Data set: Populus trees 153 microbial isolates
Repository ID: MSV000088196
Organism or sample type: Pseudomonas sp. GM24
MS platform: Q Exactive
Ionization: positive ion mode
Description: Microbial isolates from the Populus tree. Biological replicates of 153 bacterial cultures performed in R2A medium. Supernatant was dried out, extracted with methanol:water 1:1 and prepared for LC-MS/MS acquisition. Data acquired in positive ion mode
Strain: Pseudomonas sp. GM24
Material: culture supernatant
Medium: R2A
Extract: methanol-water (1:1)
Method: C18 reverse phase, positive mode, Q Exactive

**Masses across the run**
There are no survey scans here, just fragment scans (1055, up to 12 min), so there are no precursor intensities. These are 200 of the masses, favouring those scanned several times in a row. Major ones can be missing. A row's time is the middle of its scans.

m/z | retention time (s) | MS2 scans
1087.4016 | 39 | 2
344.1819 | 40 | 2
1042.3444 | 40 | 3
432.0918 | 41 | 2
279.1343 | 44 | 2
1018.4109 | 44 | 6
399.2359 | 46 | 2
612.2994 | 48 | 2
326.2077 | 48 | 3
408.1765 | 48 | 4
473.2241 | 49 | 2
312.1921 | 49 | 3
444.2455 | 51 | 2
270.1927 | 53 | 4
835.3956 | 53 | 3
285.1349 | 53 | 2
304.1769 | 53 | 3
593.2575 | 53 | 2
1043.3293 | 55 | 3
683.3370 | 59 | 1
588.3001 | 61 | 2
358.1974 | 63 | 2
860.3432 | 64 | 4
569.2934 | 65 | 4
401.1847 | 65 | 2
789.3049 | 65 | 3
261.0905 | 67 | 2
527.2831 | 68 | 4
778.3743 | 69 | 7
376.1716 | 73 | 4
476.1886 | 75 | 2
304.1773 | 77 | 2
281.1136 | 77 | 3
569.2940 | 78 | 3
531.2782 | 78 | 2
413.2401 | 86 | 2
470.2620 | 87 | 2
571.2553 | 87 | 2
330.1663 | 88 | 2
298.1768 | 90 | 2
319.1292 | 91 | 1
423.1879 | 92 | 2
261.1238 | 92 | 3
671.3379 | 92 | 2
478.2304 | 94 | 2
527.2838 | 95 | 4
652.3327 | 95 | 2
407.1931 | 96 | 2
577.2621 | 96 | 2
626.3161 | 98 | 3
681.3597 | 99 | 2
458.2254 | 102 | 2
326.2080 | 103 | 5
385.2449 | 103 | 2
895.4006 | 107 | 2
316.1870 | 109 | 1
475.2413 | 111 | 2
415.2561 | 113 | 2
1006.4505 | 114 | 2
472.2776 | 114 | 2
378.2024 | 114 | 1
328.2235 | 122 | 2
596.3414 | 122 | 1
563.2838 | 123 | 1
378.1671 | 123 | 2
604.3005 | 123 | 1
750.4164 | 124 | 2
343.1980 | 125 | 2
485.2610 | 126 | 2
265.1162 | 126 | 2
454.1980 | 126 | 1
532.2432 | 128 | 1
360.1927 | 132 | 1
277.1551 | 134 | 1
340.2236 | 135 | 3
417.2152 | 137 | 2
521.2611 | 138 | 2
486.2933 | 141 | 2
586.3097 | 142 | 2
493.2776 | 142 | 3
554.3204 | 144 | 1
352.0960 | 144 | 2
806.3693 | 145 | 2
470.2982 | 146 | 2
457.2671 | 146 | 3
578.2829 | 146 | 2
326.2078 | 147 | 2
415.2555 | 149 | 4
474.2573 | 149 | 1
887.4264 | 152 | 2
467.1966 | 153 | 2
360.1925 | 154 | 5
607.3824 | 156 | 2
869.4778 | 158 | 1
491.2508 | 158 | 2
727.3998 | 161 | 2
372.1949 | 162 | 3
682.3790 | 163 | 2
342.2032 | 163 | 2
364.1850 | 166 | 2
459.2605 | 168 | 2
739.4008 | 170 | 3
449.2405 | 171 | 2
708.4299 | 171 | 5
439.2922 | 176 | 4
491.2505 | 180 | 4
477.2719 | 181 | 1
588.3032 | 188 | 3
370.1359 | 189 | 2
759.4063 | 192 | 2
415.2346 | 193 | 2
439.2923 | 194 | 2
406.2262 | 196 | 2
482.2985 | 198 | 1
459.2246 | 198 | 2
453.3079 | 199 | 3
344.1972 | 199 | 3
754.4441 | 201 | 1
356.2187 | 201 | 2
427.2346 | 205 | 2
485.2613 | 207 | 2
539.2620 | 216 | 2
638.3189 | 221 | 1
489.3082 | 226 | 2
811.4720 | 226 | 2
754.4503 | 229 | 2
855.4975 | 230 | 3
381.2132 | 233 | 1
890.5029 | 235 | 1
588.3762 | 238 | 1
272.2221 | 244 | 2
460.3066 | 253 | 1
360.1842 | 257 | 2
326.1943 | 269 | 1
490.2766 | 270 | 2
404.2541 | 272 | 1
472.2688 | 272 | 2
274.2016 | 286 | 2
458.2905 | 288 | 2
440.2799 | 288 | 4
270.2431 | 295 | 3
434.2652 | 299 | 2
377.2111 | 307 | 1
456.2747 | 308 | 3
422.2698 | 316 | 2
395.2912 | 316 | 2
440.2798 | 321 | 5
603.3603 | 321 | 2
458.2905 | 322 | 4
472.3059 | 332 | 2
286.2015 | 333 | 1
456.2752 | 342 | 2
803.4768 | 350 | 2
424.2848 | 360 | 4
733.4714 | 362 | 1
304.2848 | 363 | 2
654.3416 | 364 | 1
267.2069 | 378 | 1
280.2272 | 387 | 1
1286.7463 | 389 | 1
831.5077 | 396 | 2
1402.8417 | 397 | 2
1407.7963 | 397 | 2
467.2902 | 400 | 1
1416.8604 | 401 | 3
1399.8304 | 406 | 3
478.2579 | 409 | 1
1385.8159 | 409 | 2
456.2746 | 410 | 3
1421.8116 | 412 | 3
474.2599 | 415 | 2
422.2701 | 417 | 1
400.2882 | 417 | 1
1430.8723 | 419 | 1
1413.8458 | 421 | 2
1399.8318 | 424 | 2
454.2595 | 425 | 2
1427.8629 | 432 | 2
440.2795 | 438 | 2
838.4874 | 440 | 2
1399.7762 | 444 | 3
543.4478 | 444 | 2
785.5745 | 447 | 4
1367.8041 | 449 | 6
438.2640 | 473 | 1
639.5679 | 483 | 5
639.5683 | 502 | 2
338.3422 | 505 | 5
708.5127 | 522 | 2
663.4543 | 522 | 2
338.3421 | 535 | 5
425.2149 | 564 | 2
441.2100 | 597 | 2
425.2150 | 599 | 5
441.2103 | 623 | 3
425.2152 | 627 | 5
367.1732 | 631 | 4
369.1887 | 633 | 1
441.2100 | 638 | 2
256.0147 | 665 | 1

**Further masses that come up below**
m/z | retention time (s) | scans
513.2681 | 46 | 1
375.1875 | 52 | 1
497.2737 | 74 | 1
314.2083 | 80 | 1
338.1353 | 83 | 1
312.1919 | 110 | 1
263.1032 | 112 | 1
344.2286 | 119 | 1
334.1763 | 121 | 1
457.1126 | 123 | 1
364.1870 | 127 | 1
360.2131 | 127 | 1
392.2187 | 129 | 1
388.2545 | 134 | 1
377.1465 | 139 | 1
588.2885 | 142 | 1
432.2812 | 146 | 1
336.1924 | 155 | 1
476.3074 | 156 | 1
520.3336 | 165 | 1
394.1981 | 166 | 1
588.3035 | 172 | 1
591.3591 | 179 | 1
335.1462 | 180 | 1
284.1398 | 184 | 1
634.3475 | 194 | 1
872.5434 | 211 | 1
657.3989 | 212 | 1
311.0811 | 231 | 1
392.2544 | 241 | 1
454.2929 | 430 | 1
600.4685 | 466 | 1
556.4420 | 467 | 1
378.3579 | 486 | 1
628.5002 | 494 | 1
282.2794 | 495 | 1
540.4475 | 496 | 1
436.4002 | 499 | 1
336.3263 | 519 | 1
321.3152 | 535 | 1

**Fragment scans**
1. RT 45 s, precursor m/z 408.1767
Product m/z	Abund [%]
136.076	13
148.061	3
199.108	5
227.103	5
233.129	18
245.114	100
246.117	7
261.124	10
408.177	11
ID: [M+H]+ of C19H25N3O7; probably Tyr-Pro-Glu, NC(Cc1ccc(O)cc1)C(=O)N1CCCC1C(=O)NC(CCC(=O)O)C(=O)O or a near isomer. Class: Polypeptides.
Assigned peaks: 408.177 = precursor; 261.124 = C14H17N2O3+; 245.114 = C10H17N2O5+; 233.129 = C13H17N2O2+; 227.103 = C10H15N2O4+; 199.108 = C9H15N2O3+; 136.076 = C8H10NO+

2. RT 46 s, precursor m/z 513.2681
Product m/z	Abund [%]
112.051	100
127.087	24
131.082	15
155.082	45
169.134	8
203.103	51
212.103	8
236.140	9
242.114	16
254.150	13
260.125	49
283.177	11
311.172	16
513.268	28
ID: [M+H]+ of C22H36N6O8; a weak lead is CC(C)C(NC(=O)C1CCCN1C(=O)CN)C(=O)NCC(=O)N1CCCC1C(=O)NC(CO)C(=O)O or something close to it. Class: Polypeptides.
Assigned peaks: 513.268 = precursor; 311.172 = C14H23N4O4+; 283.177 = C13H23N4O3+; 260.125 = C10H18N3O5+; 254.150 = C12H20N3O3+; 242.114 = C10H16N3O4+; 236.140 = C12H18N3O2+; 212.103 = C9H14N3O3+; 203.103 = C8H15N2O4+; 169.134 = C9H17N2O+; 155.082 = C7H11N2O2+; 131.082 = C5H11N2O2+; 127.087 = C6H11N2O+; 112.051 = C4H6N3O+

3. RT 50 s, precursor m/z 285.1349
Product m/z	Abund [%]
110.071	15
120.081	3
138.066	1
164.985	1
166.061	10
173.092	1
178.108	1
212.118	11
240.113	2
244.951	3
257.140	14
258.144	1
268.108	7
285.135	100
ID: [M+H]+ of C15H16N4O2; a weak lead is CYCLO(-HIS-PHE), O=C1NC(Cc2cnc[nH]2)C(=O)NC1Cc1ccccc1 or something close to it. Class: Carboxylic acids and derivatives.
Assigned peaks: 285.135 = precursor; 268.108 = C15H14N3O2+ (loss of NH3); 257.140 = C14H17N4O+ (loss of CO); 240.113 = C14H14N3O+ (loss of CH3NO); 212.118 = C13H14N3+ (loss of C2H3NO2); 166.061 = C7H8N3O2+; 138.066 = C6H8N3O+; 120.081 = C8H10N+; 110.071 = C5H8N3+

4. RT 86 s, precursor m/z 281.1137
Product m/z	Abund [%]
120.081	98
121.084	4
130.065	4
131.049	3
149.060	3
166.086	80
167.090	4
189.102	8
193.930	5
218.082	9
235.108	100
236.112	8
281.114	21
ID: C13H16N2O5, [M+H]+: Asp-Phe or an isomer (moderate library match). NC(CC(=O)O)C(O)=NC(Cc1ccccc1)C(=O)O. Class: Carboxylic acids and derivatives.
Assigned peaks: 281.114 = precursor; 235.108 = C12H15N2O3+ (loss of CH2O2); 166.086 = C9H12NO2+; 149.060 = C9H9O2+; 131.049 = C9H7O+; 130.065 = C9H8N+; 120.081 = C8H10N+

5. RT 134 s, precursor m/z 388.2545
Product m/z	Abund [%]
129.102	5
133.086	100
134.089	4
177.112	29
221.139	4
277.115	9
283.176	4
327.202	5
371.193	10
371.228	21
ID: Octaethylene glycol, OCCOCCOCCOCCOCCOCCOCCOCCO; C16H34O9, [M+NH4]+. No standard was run. Class: Organooxygen compounds.
Assigned peaks: 371.228 = C16H35O9+ (loss of NH3); 327.202 = C14H31O8+ (piece *OCCOCCOCCOCCOCCOCCOCCO); 283.176 = C12H27O7+ (piece *OCCOCCOCCOCCOCCOCCO); 177.112 = C8H17O4+ (piece *CCOCCOCCOCCO); 133.086 = C6H13O3+ (piece *CCOCCOCCO)
Possible structures for C16H34O9 [M+NH4]+ (probability): Octaethylene glycol, OCCOCCOCCOCCOCCOCCOCCOCCO 0.90; something else 0.10

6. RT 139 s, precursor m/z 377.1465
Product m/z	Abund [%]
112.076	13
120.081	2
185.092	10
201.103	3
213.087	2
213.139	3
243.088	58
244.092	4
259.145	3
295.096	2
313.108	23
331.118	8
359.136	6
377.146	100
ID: [M+H]+ of C17H20N4O6: Riboflavin, Cc1cc2nc3c(=O)[nH]c(=O)nc-3n(CC(O)C(O)C(O)CO)c2cc1C, or an isomer much like it. Class: Pteridines and derivatives.
Assigned peaks: 377.146 = precursor; 359.136 = C17H19N4O5+ (loss of H2O); 259.145 = C15H19N2O2+; 243.088 = C12H11N4O2+; 213.139 = C14H17N2+; 213.087 = C9H13N2O4+; 201.103 = C12H13N2O+; 185.092 = C8H13N2O3+; 120.081 = C8H10N+; 112.076 = C6H10NO+

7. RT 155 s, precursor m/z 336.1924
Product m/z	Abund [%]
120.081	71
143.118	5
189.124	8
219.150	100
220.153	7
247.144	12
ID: [M+H]+ of C17H25N3O4; a weak lead is Phe-Val-Ala, CC(NC(=O)C(NC(=O)C(N)Cc1ccccc1)C(C)C)C(=O)O or something close to it.
Assigned peaks: 247.144 = C14H19N2O2+ (loss of C3H7NO2); 219.150 = C13H19N2O+; 189.124 = C8H17N2O3+; 143.118 = C7H15N2O+; 120.081 = C8H10N+
Possible structures for C17H25N3O4 [M+H]+ (probability): Phe-Val-Ala, CC(NC(=O)C(NC(=O)C(N)Cc1ccccc1)C(C)C)C(=O)O 0.21; something else 0.79

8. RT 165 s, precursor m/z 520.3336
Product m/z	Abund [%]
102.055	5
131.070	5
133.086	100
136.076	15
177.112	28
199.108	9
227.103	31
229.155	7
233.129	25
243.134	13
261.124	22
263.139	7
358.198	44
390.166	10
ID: [M+NH4]+ of C22H46O12; probably undecaethylene glycol, OCCOCCOCCOCCOCCOCCOCCOCCOCCOCCOCCO or a near isomer. Much of the strong signal is not assigned to this ion.

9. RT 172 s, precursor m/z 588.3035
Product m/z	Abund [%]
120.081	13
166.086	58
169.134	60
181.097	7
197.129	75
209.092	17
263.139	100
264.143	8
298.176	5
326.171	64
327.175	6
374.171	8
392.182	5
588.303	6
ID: [M+H]+ of C29H41N5O8; probably CC(C)C(NC(=O)C1CCCN1)C(=O)NC(CCC(=O)O)C(=O)N1CCCC1C(=O)NC(Cc1ccccc1)C(=O)O or a near isomer. Class: Polypeptides.
Assigned peaks: 588.303 = precursor; 392.182 = C19H26N3O6+; 374.171 = C19H24N3O5+; 326.171 = C15H24N3O5+; 298.176 = C14H24N3O4+; 263.139 = C14H19N2O3+; 209.092 = C10H13N2O3+; 197.129 = C10H17N2O2+; 181.097 = C9H13N2O2+; 169.134 = C9H17N2O+; 166.086 = C9H12NO2+; 120.081 = C8H10N+

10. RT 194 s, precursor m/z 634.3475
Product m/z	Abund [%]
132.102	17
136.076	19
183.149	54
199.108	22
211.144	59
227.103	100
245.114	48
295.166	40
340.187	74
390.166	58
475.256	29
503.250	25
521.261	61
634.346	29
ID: [M+H]+ of C31H47N5O9; a weak lead is CCC(C)C(NC(=O)C(Cc1ccc(O)cc1)NC(=O)C(CC(C)C)NC(=O)C1CCCN1C(=O)C(N)CCC(=O)O)C(=O)O or something close to it. Class: Polypeptides.
Assigned peaks: 634.346 = precursor; 521.261 = C25H37N4O8+; 503.250 = C25H35N4O7+; 475.256 = C24H35N4O6+; 390.166 = C19H24N3O6+; 340.187 = C16H26N3O5+; 295.166 = C15H23N2O4+; 245.114 = C10H17N2O5+; 227.103 = C10H15N2O4+; 211.144 = C11H19N2O2+; 199.108 = C9H15N2O3+; 183.149 = C10H19N2O+; 136.076 = C8H10NO+; 132.102 = C6H14NO2+

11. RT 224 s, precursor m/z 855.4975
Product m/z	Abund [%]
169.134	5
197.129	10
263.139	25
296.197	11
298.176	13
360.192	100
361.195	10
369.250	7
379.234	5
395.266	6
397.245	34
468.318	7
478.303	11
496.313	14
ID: [M+H]+ of C43H66N8O10; a weak lead is CC(C)C(NC(=O)C(NC(=O)C1CCCN1C(=O)C(N)C(C)O)C(C)C)C(=O)NC(C(=O)N1CCCC1C(=O)N1CCCC1C(=O)NC(Cc1ccccc1)C(=O)O)C(C)C or something close to it. Class: Polypeptides.
Assigned peaks: 360.192 = C19H26N3O4+; 298.176 = C14H24N3O4+; 296.197 = C15H26N3O3+; 263.139 = C14H19N2O3+; 197.129 = C10H17N2O2+; 169.134 = C9H17N2O+

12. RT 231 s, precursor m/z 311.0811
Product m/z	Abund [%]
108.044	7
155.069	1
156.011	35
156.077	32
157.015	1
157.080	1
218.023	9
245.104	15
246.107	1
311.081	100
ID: Level 2: Sulfadimethoxine | C12H14N4O4S | [M+H]+ | COc1cc(NS(=O)(=O)c2ccc(N)cc2)nc(OC)n1. Belongs to Benzene and substituted derivatives.
Assigned peaks: 311.081 = precursor; 245.104 = C12H13N4O2+ (loss of H2O2S); 218.023 = C6H8N3O4S+ (piece *S(=O)(=O)Nc1cc(OC)nc(OC)n1); 156.077 = C6H10N3O2+ (piece *Nc1cc(OC)nc(OC)n1); 156.011 = C6H6NO2S+ (piece *S(=O)(=O)c1ccc(N)cc1); 108.044 = C6H6NO+

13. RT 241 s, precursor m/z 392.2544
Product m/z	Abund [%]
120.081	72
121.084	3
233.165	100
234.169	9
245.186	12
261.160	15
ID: [M+H]+ of C21H33N3O4; a weak lead is Phe-Leu-Leu, CC(C)CC(NC(=O)C(CC(C)C)NC(=O)C(N)Cc1ccccc1)C(=O)O or something close to it. Class: Polypeptides.
Assigned peaks: 261.160 = C15H21N2O2+; 245.186 = C12H25N2O3+; 233.165 = C14H21N2O+; 120.081 = C8H10N+
Possible structures for C21H33N3O4 [M+H]+ (probability): Phe-Leu-Leu, CC(C)CC(NC(=O)C(CC(C)C)NC(=O)C(N)Cc1ccccc1)C(=O)O 0.34; Phe-Leu-Ile, CCC(C)C(NC(=O)C(CC(C)C)NC(=O)C(N)Cc1ccccc1)C(=O)O 0.14; Phe-Ile-Leu, CCC(C)C(NC(=O)C(N)Cc1ccccc1)C(=O)NC(CC(C)C)C(=O)O 0.08; Phe-Ile-Ile, CCC(C)C(NC(=O)C(NC(=O)C(N)Cc1ccccc1)C(C)CC)C(=O)O 0.05; something else 0.39

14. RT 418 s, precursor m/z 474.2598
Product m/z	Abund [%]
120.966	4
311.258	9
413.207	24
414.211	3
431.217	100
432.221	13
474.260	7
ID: A weak lead: LPE 16:1, C21H42NO7P, [M+Na]+.
Assigned peaks: 474.260 = precursor; 431.217 = C19H37NaO7P+ (loss of C2H5N); 413.207 = C19H35NaO6P+ (loss of C2H7NO); 311.258 = C19H35O3+

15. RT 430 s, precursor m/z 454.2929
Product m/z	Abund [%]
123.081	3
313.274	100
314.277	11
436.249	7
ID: LPE 16:0, C21H44NO7P, [M+H]+; lysophosphatidylethanolamine by its class-specific fragments.
Assigned peaks: 313.274 = C19H37O3+

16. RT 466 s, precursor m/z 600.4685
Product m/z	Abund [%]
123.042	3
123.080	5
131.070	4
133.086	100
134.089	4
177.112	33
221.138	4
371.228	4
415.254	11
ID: [M+NH4]+ of C30H62O10; probably Polidocanol, CCCCCCCCCCCCOCCOCCOCCOCCOCCOCCOCCOCCOCCO or a near isomer. Class: Organooxygen compounds.
Assigned peaks: 415.254 = C18H39O10+; 371.228 = C16H35O9+; 177.112 = C8H17O4+; 133.086 = C6H13O3+; 131.070 = C6H11O3+; 123.080 = C8H11O+

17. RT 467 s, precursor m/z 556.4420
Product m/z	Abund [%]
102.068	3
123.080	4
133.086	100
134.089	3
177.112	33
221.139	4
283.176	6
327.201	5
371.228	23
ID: [M+NH4]+ of C28H58O9; a weak lead is Octaethylene glycol monododecyl ether, CCCCCCCCCCCCOCCOCCOCCOCCOCCOCCOCCOCCO or something close to it. Class: Organooxygen compounds.
Assigned peaks: 371.228 = C16H35O9+; 327.201 = C14H31O8+; 283.176 = C12H27O7+; 221.139 = C10H21O5+; 177.112 = C8H17O4+; 133.086 = C6H13O3+

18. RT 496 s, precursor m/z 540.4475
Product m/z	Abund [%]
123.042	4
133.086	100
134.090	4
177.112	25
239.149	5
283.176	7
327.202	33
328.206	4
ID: [M+NH4]+ of C28H58O8; a weak lead is CCCCCCCCCCCCCCOCCOCCOCCOCCOCCOCCOCCO or something close to it. Class: Organooxygen compounds.
Assigned peaks: 327.202 = C14H31O8+; 283.176 = C12H27O7+; 239.149 = C10H23O6+

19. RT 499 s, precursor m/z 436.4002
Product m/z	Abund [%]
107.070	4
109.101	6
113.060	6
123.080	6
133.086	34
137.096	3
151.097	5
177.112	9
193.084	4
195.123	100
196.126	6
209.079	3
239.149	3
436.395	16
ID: [M+NH4]+ of C24H50O5; a weak lead is 2-[2-[2-(2-hexadecoxyethoxy)ethoxy]ethoxy]ethanol, CCCCCCCCCCCCCCCCOCCOCCOCCOCCO or something close to it. Class: Organooxygen compounds.
Assigned peaks: 195.123 = C8H19O5+; 151.097 = C6H15O4+; 123.080 = C8H11O+; 113.060 = C6H9O2+; 109.101 = C8H13+

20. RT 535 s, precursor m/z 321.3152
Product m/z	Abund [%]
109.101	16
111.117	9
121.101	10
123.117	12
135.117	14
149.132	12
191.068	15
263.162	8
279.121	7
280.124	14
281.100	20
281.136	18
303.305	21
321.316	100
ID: A weak lead: FA 22:1, C22H42O2, [M+H-H2O]+.

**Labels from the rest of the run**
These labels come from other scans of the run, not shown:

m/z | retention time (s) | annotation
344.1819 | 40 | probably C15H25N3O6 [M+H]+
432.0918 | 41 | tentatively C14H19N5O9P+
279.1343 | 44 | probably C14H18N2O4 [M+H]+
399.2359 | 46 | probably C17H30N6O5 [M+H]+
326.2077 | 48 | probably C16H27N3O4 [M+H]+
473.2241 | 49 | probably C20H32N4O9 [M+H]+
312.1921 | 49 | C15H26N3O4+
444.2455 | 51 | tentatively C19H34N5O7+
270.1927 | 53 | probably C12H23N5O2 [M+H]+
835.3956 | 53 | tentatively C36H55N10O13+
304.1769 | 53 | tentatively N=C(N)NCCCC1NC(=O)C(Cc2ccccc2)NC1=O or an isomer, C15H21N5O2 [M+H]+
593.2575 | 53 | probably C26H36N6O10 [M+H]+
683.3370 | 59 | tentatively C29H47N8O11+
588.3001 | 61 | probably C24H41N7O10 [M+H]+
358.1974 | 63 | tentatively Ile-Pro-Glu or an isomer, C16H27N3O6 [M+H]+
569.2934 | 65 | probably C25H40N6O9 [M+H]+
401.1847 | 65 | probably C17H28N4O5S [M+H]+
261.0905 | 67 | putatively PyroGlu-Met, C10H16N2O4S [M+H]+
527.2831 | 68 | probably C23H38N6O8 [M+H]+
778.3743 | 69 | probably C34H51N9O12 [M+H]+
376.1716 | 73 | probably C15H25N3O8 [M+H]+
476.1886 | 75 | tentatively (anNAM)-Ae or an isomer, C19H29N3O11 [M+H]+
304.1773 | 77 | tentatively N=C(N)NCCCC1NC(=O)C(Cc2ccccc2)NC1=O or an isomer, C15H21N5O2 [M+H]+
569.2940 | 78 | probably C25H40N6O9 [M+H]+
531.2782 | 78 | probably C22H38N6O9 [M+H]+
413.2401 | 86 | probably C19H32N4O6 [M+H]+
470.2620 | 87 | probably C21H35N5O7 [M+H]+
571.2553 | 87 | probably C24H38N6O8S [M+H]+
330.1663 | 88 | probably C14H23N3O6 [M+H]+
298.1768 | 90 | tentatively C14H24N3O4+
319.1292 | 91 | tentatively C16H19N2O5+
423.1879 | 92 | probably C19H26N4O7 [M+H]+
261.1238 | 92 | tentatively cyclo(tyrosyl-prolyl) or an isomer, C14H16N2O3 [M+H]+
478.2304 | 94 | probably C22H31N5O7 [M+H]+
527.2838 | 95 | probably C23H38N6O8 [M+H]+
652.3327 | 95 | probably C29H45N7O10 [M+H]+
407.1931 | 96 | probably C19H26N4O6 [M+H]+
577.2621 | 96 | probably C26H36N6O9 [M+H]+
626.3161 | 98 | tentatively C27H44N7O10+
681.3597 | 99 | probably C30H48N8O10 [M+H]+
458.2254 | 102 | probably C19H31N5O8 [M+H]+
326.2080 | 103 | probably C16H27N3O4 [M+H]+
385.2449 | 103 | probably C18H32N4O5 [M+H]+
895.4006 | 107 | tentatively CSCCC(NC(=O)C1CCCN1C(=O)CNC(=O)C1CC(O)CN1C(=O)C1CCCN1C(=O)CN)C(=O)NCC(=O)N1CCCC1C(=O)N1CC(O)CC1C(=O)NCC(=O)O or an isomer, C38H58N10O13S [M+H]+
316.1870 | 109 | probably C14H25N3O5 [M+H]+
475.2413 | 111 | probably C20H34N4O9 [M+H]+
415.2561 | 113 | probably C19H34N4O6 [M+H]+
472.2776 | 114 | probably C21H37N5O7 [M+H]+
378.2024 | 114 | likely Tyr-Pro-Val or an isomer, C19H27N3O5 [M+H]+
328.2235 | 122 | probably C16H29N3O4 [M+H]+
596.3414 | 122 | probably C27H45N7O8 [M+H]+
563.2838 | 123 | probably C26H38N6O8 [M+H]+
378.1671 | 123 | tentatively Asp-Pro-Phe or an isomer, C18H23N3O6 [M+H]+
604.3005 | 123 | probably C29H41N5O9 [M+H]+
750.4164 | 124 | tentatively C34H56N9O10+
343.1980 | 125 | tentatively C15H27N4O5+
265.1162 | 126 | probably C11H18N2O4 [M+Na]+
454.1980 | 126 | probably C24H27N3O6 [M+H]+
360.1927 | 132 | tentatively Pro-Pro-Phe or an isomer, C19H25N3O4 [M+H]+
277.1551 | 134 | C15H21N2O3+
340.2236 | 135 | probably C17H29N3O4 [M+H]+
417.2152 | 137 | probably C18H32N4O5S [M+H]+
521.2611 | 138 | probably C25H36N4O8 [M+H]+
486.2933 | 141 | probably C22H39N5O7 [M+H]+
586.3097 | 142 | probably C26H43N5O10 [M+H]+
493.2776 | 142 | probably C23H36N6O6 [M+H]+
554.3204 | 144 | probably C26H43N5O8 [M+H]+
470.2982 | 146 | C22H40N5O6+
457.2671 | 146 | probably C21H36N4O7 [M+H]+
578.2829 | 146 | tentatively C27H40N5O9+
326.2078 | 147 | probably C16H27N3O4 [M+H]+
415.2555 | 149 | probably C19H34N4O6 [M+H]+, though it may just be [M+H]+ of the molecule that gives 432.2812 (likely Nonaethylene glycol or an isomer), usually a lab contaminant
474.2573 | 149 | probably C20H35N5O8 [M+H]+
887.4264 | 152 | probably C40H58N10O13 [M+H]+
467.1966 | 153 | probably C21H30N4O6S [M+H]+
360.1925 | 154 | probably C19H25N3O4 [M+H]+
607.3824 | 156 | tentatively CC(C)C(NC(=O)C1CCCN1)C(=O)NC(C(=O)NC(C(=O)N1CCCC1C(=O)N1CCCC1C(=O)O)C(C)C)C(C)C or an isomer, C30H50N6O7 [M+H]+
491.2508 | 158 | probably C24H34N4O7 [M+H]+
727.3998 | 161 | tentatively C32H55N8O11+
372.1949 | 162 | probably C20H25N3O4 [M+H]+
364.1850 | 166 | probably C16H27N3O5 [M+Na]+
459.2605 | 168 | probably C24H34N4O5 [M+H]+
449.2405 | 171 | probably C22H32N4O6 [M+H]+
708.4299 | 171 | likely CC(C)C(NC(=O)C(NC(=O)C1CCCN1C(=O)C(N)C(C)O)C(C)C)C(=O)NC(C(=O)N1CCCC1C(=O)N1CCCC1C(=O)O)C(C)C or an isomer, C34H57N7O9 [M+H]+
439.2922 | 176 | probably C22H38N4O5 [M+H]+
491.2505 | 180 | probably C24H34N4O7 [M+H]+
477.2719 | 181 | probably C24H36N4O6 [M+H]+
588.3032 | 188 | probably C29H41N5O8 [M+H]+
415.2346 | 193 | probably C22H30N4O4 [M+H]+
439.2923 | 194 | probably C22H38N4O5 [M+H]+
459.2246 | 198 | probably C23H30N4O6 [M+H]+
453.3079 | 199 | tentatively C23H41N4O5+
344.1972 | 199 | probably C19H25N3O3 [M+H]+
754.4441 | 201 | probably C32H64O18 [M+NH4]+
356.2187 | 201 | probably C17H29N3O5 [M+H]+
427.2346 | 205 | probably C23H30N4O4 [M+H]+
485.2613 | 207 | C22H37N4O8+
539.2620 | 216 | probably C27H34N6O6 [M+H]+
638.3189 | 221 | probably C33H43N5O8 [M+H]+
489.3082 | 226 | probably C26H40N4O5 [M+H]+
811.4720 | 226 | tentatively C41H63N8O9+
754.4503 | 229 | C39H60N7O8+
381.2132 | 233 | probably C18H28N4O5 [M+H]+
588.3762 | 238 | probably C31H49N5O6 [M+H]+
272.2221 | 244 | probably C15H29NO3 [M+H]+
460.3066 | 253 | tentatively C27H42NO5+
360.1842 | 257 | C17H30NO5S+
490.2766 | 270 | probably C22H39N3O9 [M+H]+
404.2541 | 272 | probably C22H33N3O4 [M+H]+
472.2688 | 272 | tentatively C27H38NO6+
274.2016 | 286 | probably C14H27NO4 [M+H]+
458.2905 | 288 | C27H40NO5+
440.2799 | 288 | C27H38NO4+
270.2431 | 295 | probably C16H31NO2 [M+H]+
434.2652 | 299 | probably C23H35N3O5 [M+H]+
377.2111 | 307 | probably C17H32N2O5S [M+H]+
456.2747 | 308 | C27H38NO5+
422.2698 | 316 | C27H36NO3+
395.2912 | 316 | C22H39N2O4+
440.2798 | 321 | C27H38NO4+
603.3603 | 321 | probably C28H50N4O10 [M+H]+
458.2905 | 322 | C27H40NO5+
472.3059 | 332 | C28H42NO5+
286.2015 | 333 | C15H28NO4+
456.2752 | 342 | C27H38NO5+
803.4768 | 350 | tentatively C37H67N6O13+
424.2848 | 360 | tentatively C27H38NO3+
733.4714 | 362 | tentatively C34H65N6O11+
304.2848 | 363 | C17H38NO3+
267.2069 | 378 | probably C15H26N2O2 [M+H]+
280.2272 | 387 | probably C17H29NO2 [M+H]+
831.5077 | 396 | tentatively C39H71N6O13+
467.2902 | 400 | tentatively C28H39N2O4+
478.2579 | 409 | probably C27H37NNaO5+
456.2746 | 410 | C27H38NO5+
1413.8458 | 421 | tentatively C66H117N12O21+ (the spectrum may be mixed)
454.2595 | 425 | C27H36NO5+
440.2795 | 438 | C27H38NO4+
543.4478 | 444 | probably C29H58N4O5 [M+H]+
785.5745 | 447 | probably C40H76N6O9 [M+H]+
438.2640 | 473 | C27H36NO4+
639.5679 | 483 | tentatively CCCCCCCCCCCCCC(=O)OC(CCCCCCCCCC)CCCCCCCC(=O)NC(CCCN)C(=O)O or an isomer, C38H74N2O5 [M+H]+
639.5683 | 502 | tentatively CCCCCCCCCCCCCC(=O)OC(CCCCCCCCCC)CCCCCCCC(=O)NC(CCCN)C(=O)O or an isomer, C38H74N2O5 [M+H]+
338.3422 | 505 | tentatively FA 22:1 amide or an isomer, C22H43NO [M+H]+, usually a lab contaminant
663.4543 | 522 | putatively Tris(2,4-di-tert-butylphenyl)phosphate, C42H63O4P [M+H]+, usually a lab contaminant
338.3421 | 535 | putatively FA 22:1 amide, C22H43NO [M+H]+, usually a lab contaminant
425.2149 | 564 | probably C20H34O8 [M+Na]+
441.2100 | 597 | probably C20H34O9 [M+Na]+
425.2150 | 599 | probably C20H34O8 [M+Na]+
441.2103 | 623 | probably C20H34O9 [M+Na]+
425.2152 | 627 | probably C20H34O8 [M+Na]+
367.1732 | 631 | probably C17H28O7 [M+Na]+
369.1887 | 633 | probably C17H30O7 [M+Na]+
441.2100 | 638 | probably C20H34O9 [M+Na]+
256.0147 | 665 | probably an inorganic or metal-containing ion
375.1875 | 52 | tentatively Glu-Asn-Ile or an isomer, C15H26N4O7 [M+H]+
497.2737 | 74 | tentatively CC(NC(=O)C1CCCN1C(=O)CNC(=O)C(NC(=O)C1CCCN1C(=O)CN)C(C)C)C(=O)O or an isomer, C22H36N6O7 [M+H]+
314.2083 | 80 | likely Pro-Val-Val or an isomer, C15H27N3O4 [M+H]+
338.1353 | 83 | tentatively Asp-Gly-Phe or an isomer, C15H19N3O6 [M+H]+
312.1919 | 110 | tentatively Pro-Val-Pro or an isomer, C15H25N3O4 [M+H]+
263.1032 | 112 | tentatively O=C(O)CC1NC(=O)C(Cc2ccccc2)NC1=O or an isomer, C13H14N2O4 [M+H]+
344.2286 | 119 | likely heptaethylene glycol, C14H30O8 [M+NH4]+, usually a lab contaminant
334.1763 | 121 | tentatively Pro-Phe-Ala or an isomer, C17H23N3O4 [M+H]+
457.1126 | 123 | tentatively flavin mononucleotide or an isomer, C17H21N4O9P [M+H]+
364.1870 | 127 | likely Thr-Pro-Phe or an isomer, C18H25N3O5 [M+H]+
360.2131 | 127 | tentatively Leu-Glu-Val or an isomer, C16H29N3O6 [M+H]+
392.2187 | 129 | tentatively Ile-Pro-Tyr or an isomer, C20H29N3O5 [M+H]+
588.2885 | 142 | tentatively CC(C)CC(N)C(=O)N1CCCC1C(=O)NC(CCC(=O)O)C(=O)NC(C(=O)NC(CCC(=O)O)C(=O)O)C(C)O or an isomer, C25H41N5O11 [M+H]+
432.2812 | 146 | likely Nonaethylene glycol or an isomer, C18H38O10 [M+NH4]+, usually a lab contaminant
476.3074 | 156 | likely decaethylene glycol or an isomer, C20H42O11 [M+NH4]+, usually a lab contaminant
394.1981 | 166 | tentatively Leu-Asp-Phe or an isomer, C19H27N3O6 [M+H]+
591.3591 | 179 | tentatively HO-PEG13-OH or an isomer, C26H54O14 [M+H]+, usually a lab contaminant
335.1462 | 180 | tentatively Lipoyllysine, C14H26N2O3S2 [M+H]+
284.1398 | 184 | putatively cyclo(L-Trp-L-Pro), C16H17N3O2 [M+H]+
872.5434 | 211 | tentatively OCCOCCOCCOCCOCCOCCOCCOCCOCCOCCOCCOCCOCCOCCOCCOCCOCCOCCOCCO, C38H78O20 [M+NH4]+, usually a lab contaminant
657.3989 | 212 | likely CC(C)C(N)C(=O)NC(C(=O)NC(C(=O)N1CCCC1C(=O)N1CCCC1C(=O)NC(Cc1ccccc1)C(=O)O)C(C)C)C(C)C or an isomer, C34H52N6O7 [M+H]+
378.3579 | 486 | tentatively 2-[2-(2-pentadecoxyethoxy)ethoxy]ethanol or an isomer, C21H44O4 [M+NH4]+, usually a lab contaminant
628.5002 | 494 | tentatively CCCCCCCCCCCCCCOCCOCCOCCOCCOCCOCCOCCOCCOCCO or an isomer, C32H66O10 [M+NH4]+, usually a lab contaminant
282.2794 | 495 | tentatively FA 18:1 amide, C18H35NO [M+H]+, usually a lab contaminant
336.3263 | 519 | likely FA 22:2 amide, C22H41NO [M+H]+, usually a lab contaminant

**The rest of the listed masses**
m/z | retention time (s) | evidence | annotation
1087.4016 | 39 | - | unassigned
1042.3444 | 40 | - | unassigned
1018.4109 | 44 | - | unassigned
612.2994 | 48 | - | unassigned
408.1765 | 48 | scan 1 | likely Tyr-Pro-Glu or an isomer, C19H25N3O7 [M+H]+
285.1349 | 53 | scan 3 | tentatively CYCLO(-HIS-PHE) or an isomer, C15H16N4O2 [M+H]+
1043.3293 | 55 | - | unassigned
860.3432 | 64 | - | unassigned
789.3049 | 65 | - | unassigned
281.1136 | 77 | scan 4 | tentatively Asp-Phe or an isomer, C13H16N2O5 [M+H]+
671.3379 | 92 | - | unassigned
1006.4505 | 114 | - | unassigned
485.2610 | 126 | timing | probably [2M+H]+ of the molecule that gives 265.1162 (C11H18N2O4)
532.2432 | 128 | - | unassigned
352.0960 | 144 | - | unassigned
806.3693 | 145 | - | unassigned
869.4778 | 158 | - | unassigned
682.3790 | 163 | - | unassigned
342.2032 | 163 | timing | probably [M+H]+ of the molecule that gives 364.1850 (C16H27N3O5)
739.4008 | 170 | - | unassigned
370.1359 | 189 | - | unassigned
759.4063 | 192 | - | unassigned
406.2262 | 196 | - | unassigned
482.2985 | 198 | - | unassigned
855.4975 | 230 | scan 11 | tentatively CC(C)C(NC(=O)C(NC(=O)C1CCCN1C(=O)C(N)C(C)O)C(C)C)C(=O)NC(C(=O)N1CCCC1C(=O)N1CCCC1C(=O)NC(Cc1ccccc1)C(=O)O)C(C)C or an isomer, C43H66N8O10 [M+H]+
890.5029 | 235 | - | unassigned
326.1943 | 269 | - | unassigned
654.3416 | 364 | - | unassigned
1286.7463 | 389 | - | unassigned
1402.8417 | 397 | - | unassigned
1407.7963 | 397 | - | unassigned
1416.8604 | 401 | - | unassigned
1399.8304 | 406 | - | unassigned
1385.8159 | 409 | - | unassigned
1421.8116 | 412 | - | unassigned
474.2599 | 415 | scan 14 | tentatively LPE 16:1, C21H42NO7P [M+Na]+
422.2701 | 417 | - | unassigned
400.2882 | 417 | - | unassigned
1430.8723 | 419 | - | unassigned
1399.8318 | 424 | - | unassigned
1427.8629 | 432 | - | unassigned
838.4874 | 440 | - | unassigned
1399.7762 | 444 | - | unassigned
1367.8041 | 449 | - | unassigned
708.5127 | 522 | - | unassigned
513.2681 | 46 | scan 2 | tentatively CC(C)C(NC(=O)C1CCCN1C(=O)CN)C(=O)NCC(=O)N1CCCC1C(=O)NC(CO)C(=O)O or an isomer, C22H36N6O8 [M+H]+
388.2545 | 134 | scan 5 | Octaethylene glycol, C16H34O9 [M+NH4]+, usually a lab contaminant
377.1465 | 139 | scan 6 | Riboflavin or an isomer, C17H20N4O6 [M+H]+
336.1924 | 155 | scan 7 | tentatively Phe-Val-Ala or an isomer, C17H25N3O4 [M+H]+
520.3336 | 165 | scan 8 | likely undecaethylene glycol or an isomer, C22H46O12 [M+NH4]+ (the spectrum may be mixed), usually a lab contaminant
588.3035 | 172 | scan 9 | likely CC(C)C(NC(=O)C1CCCN1)C(=O)NC(CCC(=O)O)C(=O)N1CCCC1C(=O)NC(Cc1ccccc1)C(=O)O or an isomer, C29H41N5O8 [M+H]+
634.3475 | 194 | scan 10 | tentatively CCC(C)C(NC(=O)C(Cc1ccc(O)cc1)NC(=O)C(CC(C)C)NC(=O)C1CCCN1C(=O)C(N)CCC(=O)O)C(=O)O or an isomer, C31H47N5O9 [M+H]+
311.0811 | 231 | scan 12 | putatively Sulfadimethoxine, C12H14N4O4S [M+H]+, often an added standard
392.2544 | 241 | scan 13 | tentatively Phe-Leu-Leu or an isomer, C21H33N3O4 [M+H]+
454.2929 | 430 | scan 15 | LPE 16:0, C21H44NO7P [M+H]+
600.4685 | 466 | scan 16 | likely Polidocanol or an isomer, C30H62O10 [M+NH4]+, usually a lab contaminant
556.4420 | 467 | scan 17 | tentatively Octaethylene glycol monododecyl ether or an isomer, C28H58O9 [M+NH4]+, usually a lab contaminant
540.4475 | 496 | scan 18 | tentatively CCCCCCCCCCCCCCOCCOCCOCCOCCOCCOCCOCCO or an isomer, C28H58O8 [M+NH4]+, usually a lab contaminant
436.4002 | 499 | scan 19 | tentatively 2-[2-[2-(2-hexadecoxyethoxy)ethoxy]ethoxy]ethanol or an isomer, C24H50O5 [M+NH4]+, usually a lab contaminant
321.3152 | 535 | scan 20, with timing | tentatively FA 22:1, C22H42O2 [M+H-H2O]+, though it may just be [M+H-NH3]+ of the molecule that gives 338.3421 (putatively FA 22:1 amide), usually a lab contaminant

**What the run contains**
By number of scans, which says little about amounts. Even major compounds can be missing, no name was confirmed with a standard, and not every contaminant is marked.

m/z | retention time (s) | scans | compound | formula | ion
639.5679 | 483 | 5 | tentatively CCCCCCCCCCCCCC(=O)OC(CCCCCCCCCC)CCCCCCCC(=O)NC(CCCN)C(=O)O or an isomer | C38H74N2O5 | [M+H]+
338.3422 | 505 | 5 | tentatively FA 22:1 amide or an isomer, usually a lab contaminant | C22H43NO | [M+H]+
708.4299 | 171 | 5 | likely CC(C)C(NC(=O)C(NC(=O)C1CCCN1C(=O)C(N)C(C)O)C(C)C)C(=O)NC(C(=O)N1CCCC1C(=O)N1CCCC1C(=O)O)C(C)C or an isomer | C34H57N7O9 | [M+H]+
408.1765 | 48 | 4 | likely Tyr-Pro-Glu or an isomer | C19H25N3O7 | [M+H]+
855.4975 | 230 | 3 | tentatively CC(C)C(NC(=O)C(NC(=O)C1CCCN1C(=O)C(N)C(C)O)C(C)C)C(=O)NC(C(=O)N1CCCC1C(=O)N1CCCC1C(=O)NC(Cc1ccccc1)C(=O)O)C(C)C or an isomer | C43H66N8O10 | [M+H]+
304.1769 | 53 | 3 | tentatively N=C(N)NCCCC1NC(=O)C(Cc2ccccc2)NC1=O or an isomer | C15H21N5O2 | [M+H]+
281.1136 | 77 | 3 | tentatively Asp-Phe or an isomer | C13H16N2O5 | [M+H]+
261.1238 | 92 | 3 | tentatively cyclo(tyrosyl-prolyl) or an isomer | C14H16N2O3 | [M+H]+
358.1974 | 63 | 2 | tentatively Ile-Pro-Glu or an isomer | C16H27N3O6 | [M+H]+
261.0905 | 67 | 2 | putatively PyroGlu-Met | C10H16N2O4S | [M+H]+
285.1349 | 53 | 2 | tentatively CYCLO(-HIS-PHE) or an isomer | C15H16N4O2 | [M+H]+
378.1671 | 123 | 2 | tentatively Asp-Pro-Phe or an isomer | C18H23N3O6 | [M+H]+
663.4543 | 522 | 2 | putatively Tris(2,4-di-tert-butylphenyl)phosphate, usually a lab contaminant | C42H63O4P | [M+H]+
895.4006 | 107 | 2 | tentatively CSCCC(NC(=O)C1CCCN1C(=O)CNC(=O)C1CC(O)CN1C(=O)C1CCCN1C(=O)CN)C(=O)NCC(=O)N1CCCC1C(=O)N1CC(O)CC1C(=O)NCC(=O)O or an isomer | C38H58N10O13S | [M+H]+
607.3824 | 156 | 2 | tentatively CC(C)C(NC(=O)C1CCCN1)C(=O)NC(C(=O)NC(C(=O)N1CCCC1C(=O)N1CCCC1C(=O)O)C(C)C)C(C)C or an isomer | C30H50N6O7 | [M+H]+
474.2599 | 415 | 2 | tentatively LPE 16:1 | C21H42NO7P | [M+Na]+
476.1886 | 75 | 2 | tentatively (anNAM)-Ae or an isomer | C19H29N3O11 | [M+H]+
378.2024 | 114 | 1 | likely Tyr-Pro-Val or an isomer | C19H27N3O5 | [M+H]+
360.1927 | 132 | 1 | tentatively Pro-Pro-Phe or an isomer | C19H25N3O4 | [M+H]+
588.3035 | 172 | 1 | likely CC(C)C(NC(=O)C1CCCN1)C(=O)NC(CCC(=O)O)C(=O)N1CCCC1C(=O)NC(Cc1ccccc1)C(=O)O or an isomer | C29H41N5O8 | [M+H]+
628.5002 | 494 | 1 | tentatively CCCCCCCCCCCCCCOCCOCCOCCOCCOCCOCCOCCOCCOCCO or an isomer, usually a lab contaminant | C32H66O10 | [M+NH4]+
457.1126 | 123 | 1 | tentatively flavin mononucleotide or an isomer | C17H21N4O9P | [M+H]+
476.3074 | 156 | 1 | likely decaethylene glycol or an isomer, usually a lab contaminant | C20H42O11 | [M+NH4]+
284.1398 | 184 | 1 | putatively cyclo(L-Trp-L-Pro) | C16H17N3O2 | [M+H]+
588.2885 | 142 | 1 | tentatively CC(C)CC(N)C(=O)N1CCCC1C(=O)NC(CCC(=O)O)C(=O)NC(C(=O)NC(CCC(=O)O)C(=O)O)C(C)O or an isomer | C25H41N5O11 | [M+H]+
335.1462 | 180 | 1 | tentatively Lipoyllysine | C14H26N2O3S2 | [M+H]+
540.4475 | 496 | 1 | tentatively CCCCCCCCCCCCCCOCCOCCOCCOCCOCCOCCOCCO or an isomer, usually a lab contaminant | C28H58O8 | [M+NH4]+
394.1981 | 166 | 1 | tentatively Leu-Asp-Phe or an isomer | C19H27N3O6 | [M+H]+
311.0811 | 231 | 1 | putatively Sulfadimethoxine, often an added standard | C12H14N4O4S | [M+H]+
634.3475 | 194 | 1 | tentatively CCC(C)C(NC(=O)C(Cc1ccc(O)cc1)NC(=O)C(CC(C)C)NC(=O)C1CCCN1C(=O)C(N)CCC(=O)O)C(=O)O or an isomer | C31H47N5O9 | [M+H]+
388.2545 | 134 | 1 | Octaethylene glycol, usually a lab contaminant | C16H34O9 | [M+NH4]+
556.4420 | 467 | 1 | tentatively Octaethylene glycol monododecyl ether or an isomer, usually a lab contaminant | C28H58O9 | [M+NH4]+
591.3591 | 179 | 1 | tentatively HO-PEG13-OH or an isomer, usually a lab contaminant | C26H54O14 | [M+H]+
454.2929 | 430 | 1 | LPE 16:0 | C21H44NO7P | [M+H]+
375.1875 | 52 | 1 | tentatively Glu-Asn-Ile or an isomer | C15H26N4O7 | [M+H]+
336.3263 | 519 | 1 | likely FA 22:2 amide, usually a lab contaminant | C22H41NO | [M+H]+
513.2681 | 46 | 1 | tentatively CC(C)C(NC(=O)C1CCCN1C(=O)CN)C(=O)NCC(=O)N1CCCC1C(=O)NC(CO)C(=O)O or an isomer | C22H36N6O8 | [M+H]+
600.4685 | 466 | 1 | likely Polidocanol or an isomer, usually a lab contaminant | C30H62O10 | [M+NH4]+
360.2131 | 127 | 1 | tentatively Leu-Glu-Val or an isomer | C16H29N3O6 | [M+H]+
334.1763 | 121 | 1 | tentatively Pro-Phe-Ala or an isomer | C17H23N3O4 | [M+H]+
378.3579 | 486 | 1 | tentatively 2-[2-(2-pentadecoxyethoxy)ethoxy]ethanol or an isomer, usually a lab contaminant | C21H44O4 | [M+NH4]+
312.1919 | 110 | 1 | tentatively Pro-Val-Pro or an isomer | C15H25N3O4 | [M+H]+
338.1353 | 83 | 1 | tentatively Asp-Gly-Phe or an isomer | C15H19N3O6 | [M+H]+
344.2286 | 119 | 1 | likely heptaethylene glycol, usually a lab contaminant | C14H30O8 | [M+NH4]+
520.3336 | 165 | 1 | likely undecaethylene glycol or an isomer (the spectrum may be mixed), usually a lab contaminant | C22H46O12 | [M+NH4]+
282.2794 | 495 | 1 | tentatively FA 18:1 amide, usually a lab contaminant | C18H35NO | [M+H]+
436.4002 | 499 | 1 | tentatively 2-[2-[2-(2-hexadecoxyethoxy)ethoxy]ethoxy]ethanol or an isomer, usually a lab contaminant | C24H50O5 | [M+NH4]+
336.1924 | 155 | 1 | tentatively Phe-Val-Ala or an isomer | C17H25N3O4 | [M+H]+
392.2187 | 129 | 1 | tentatively Ile-Pro-Tyr or an isomer | C20H29N3O5 | [M+H]+
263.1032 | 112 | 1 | tentatively O=C(O)CC1NC(=O)C(Cc2ccccc2)NC1=O or an isomer | C13H14N2O4 | [M+H]+
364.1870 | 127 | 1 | likely Thr-Pro-Phe or an isomer | C18H25N3O5 | [M+H]+
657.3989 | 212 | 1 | likely CC(C)C(N)C(=O)NC(C(=O)NC(C(=O)N1CCCC1C(=O)N1CCCC1C(=O)NC(Cc1ccccc1)C(=O)O)C(C)C)C(C)C or an isomer | C34H52N6O7 | [M+H]+
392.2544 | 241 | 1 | tentatively Phe-Leu-Leu or an isomer | C21H33N3O4 | [M+H]+
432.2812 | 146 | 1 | likely Nonaethylene glycol or an isomer, usually a lab contaminant | C18H38O10 | [M+NH4]+
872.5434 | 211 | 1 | tentatively OCCOCCOCCOCCOCCOCCOCCOCCOCCOCCOCCOCCOCCOCCOCCOCCOCCOCCOCCO, usually a lab contaminant | C38H78O20 | [M+NH4]+
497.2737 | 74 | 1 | tentatively CC(NC(=O)C1CCCN1C(=O)CNC(=O)C(NC(=O)C1CCCN1C(=O)CN)C(C)C)C(=O)O or an isomer | C22H36N6O7 | [M+H]+
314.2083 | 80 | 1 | likely Pro-Val-Val or an isomer | C15H27N3O4 | [M+H]+
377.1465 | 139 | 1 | Riboflavin or an isomer | C17H20N4O6 | [M+H]+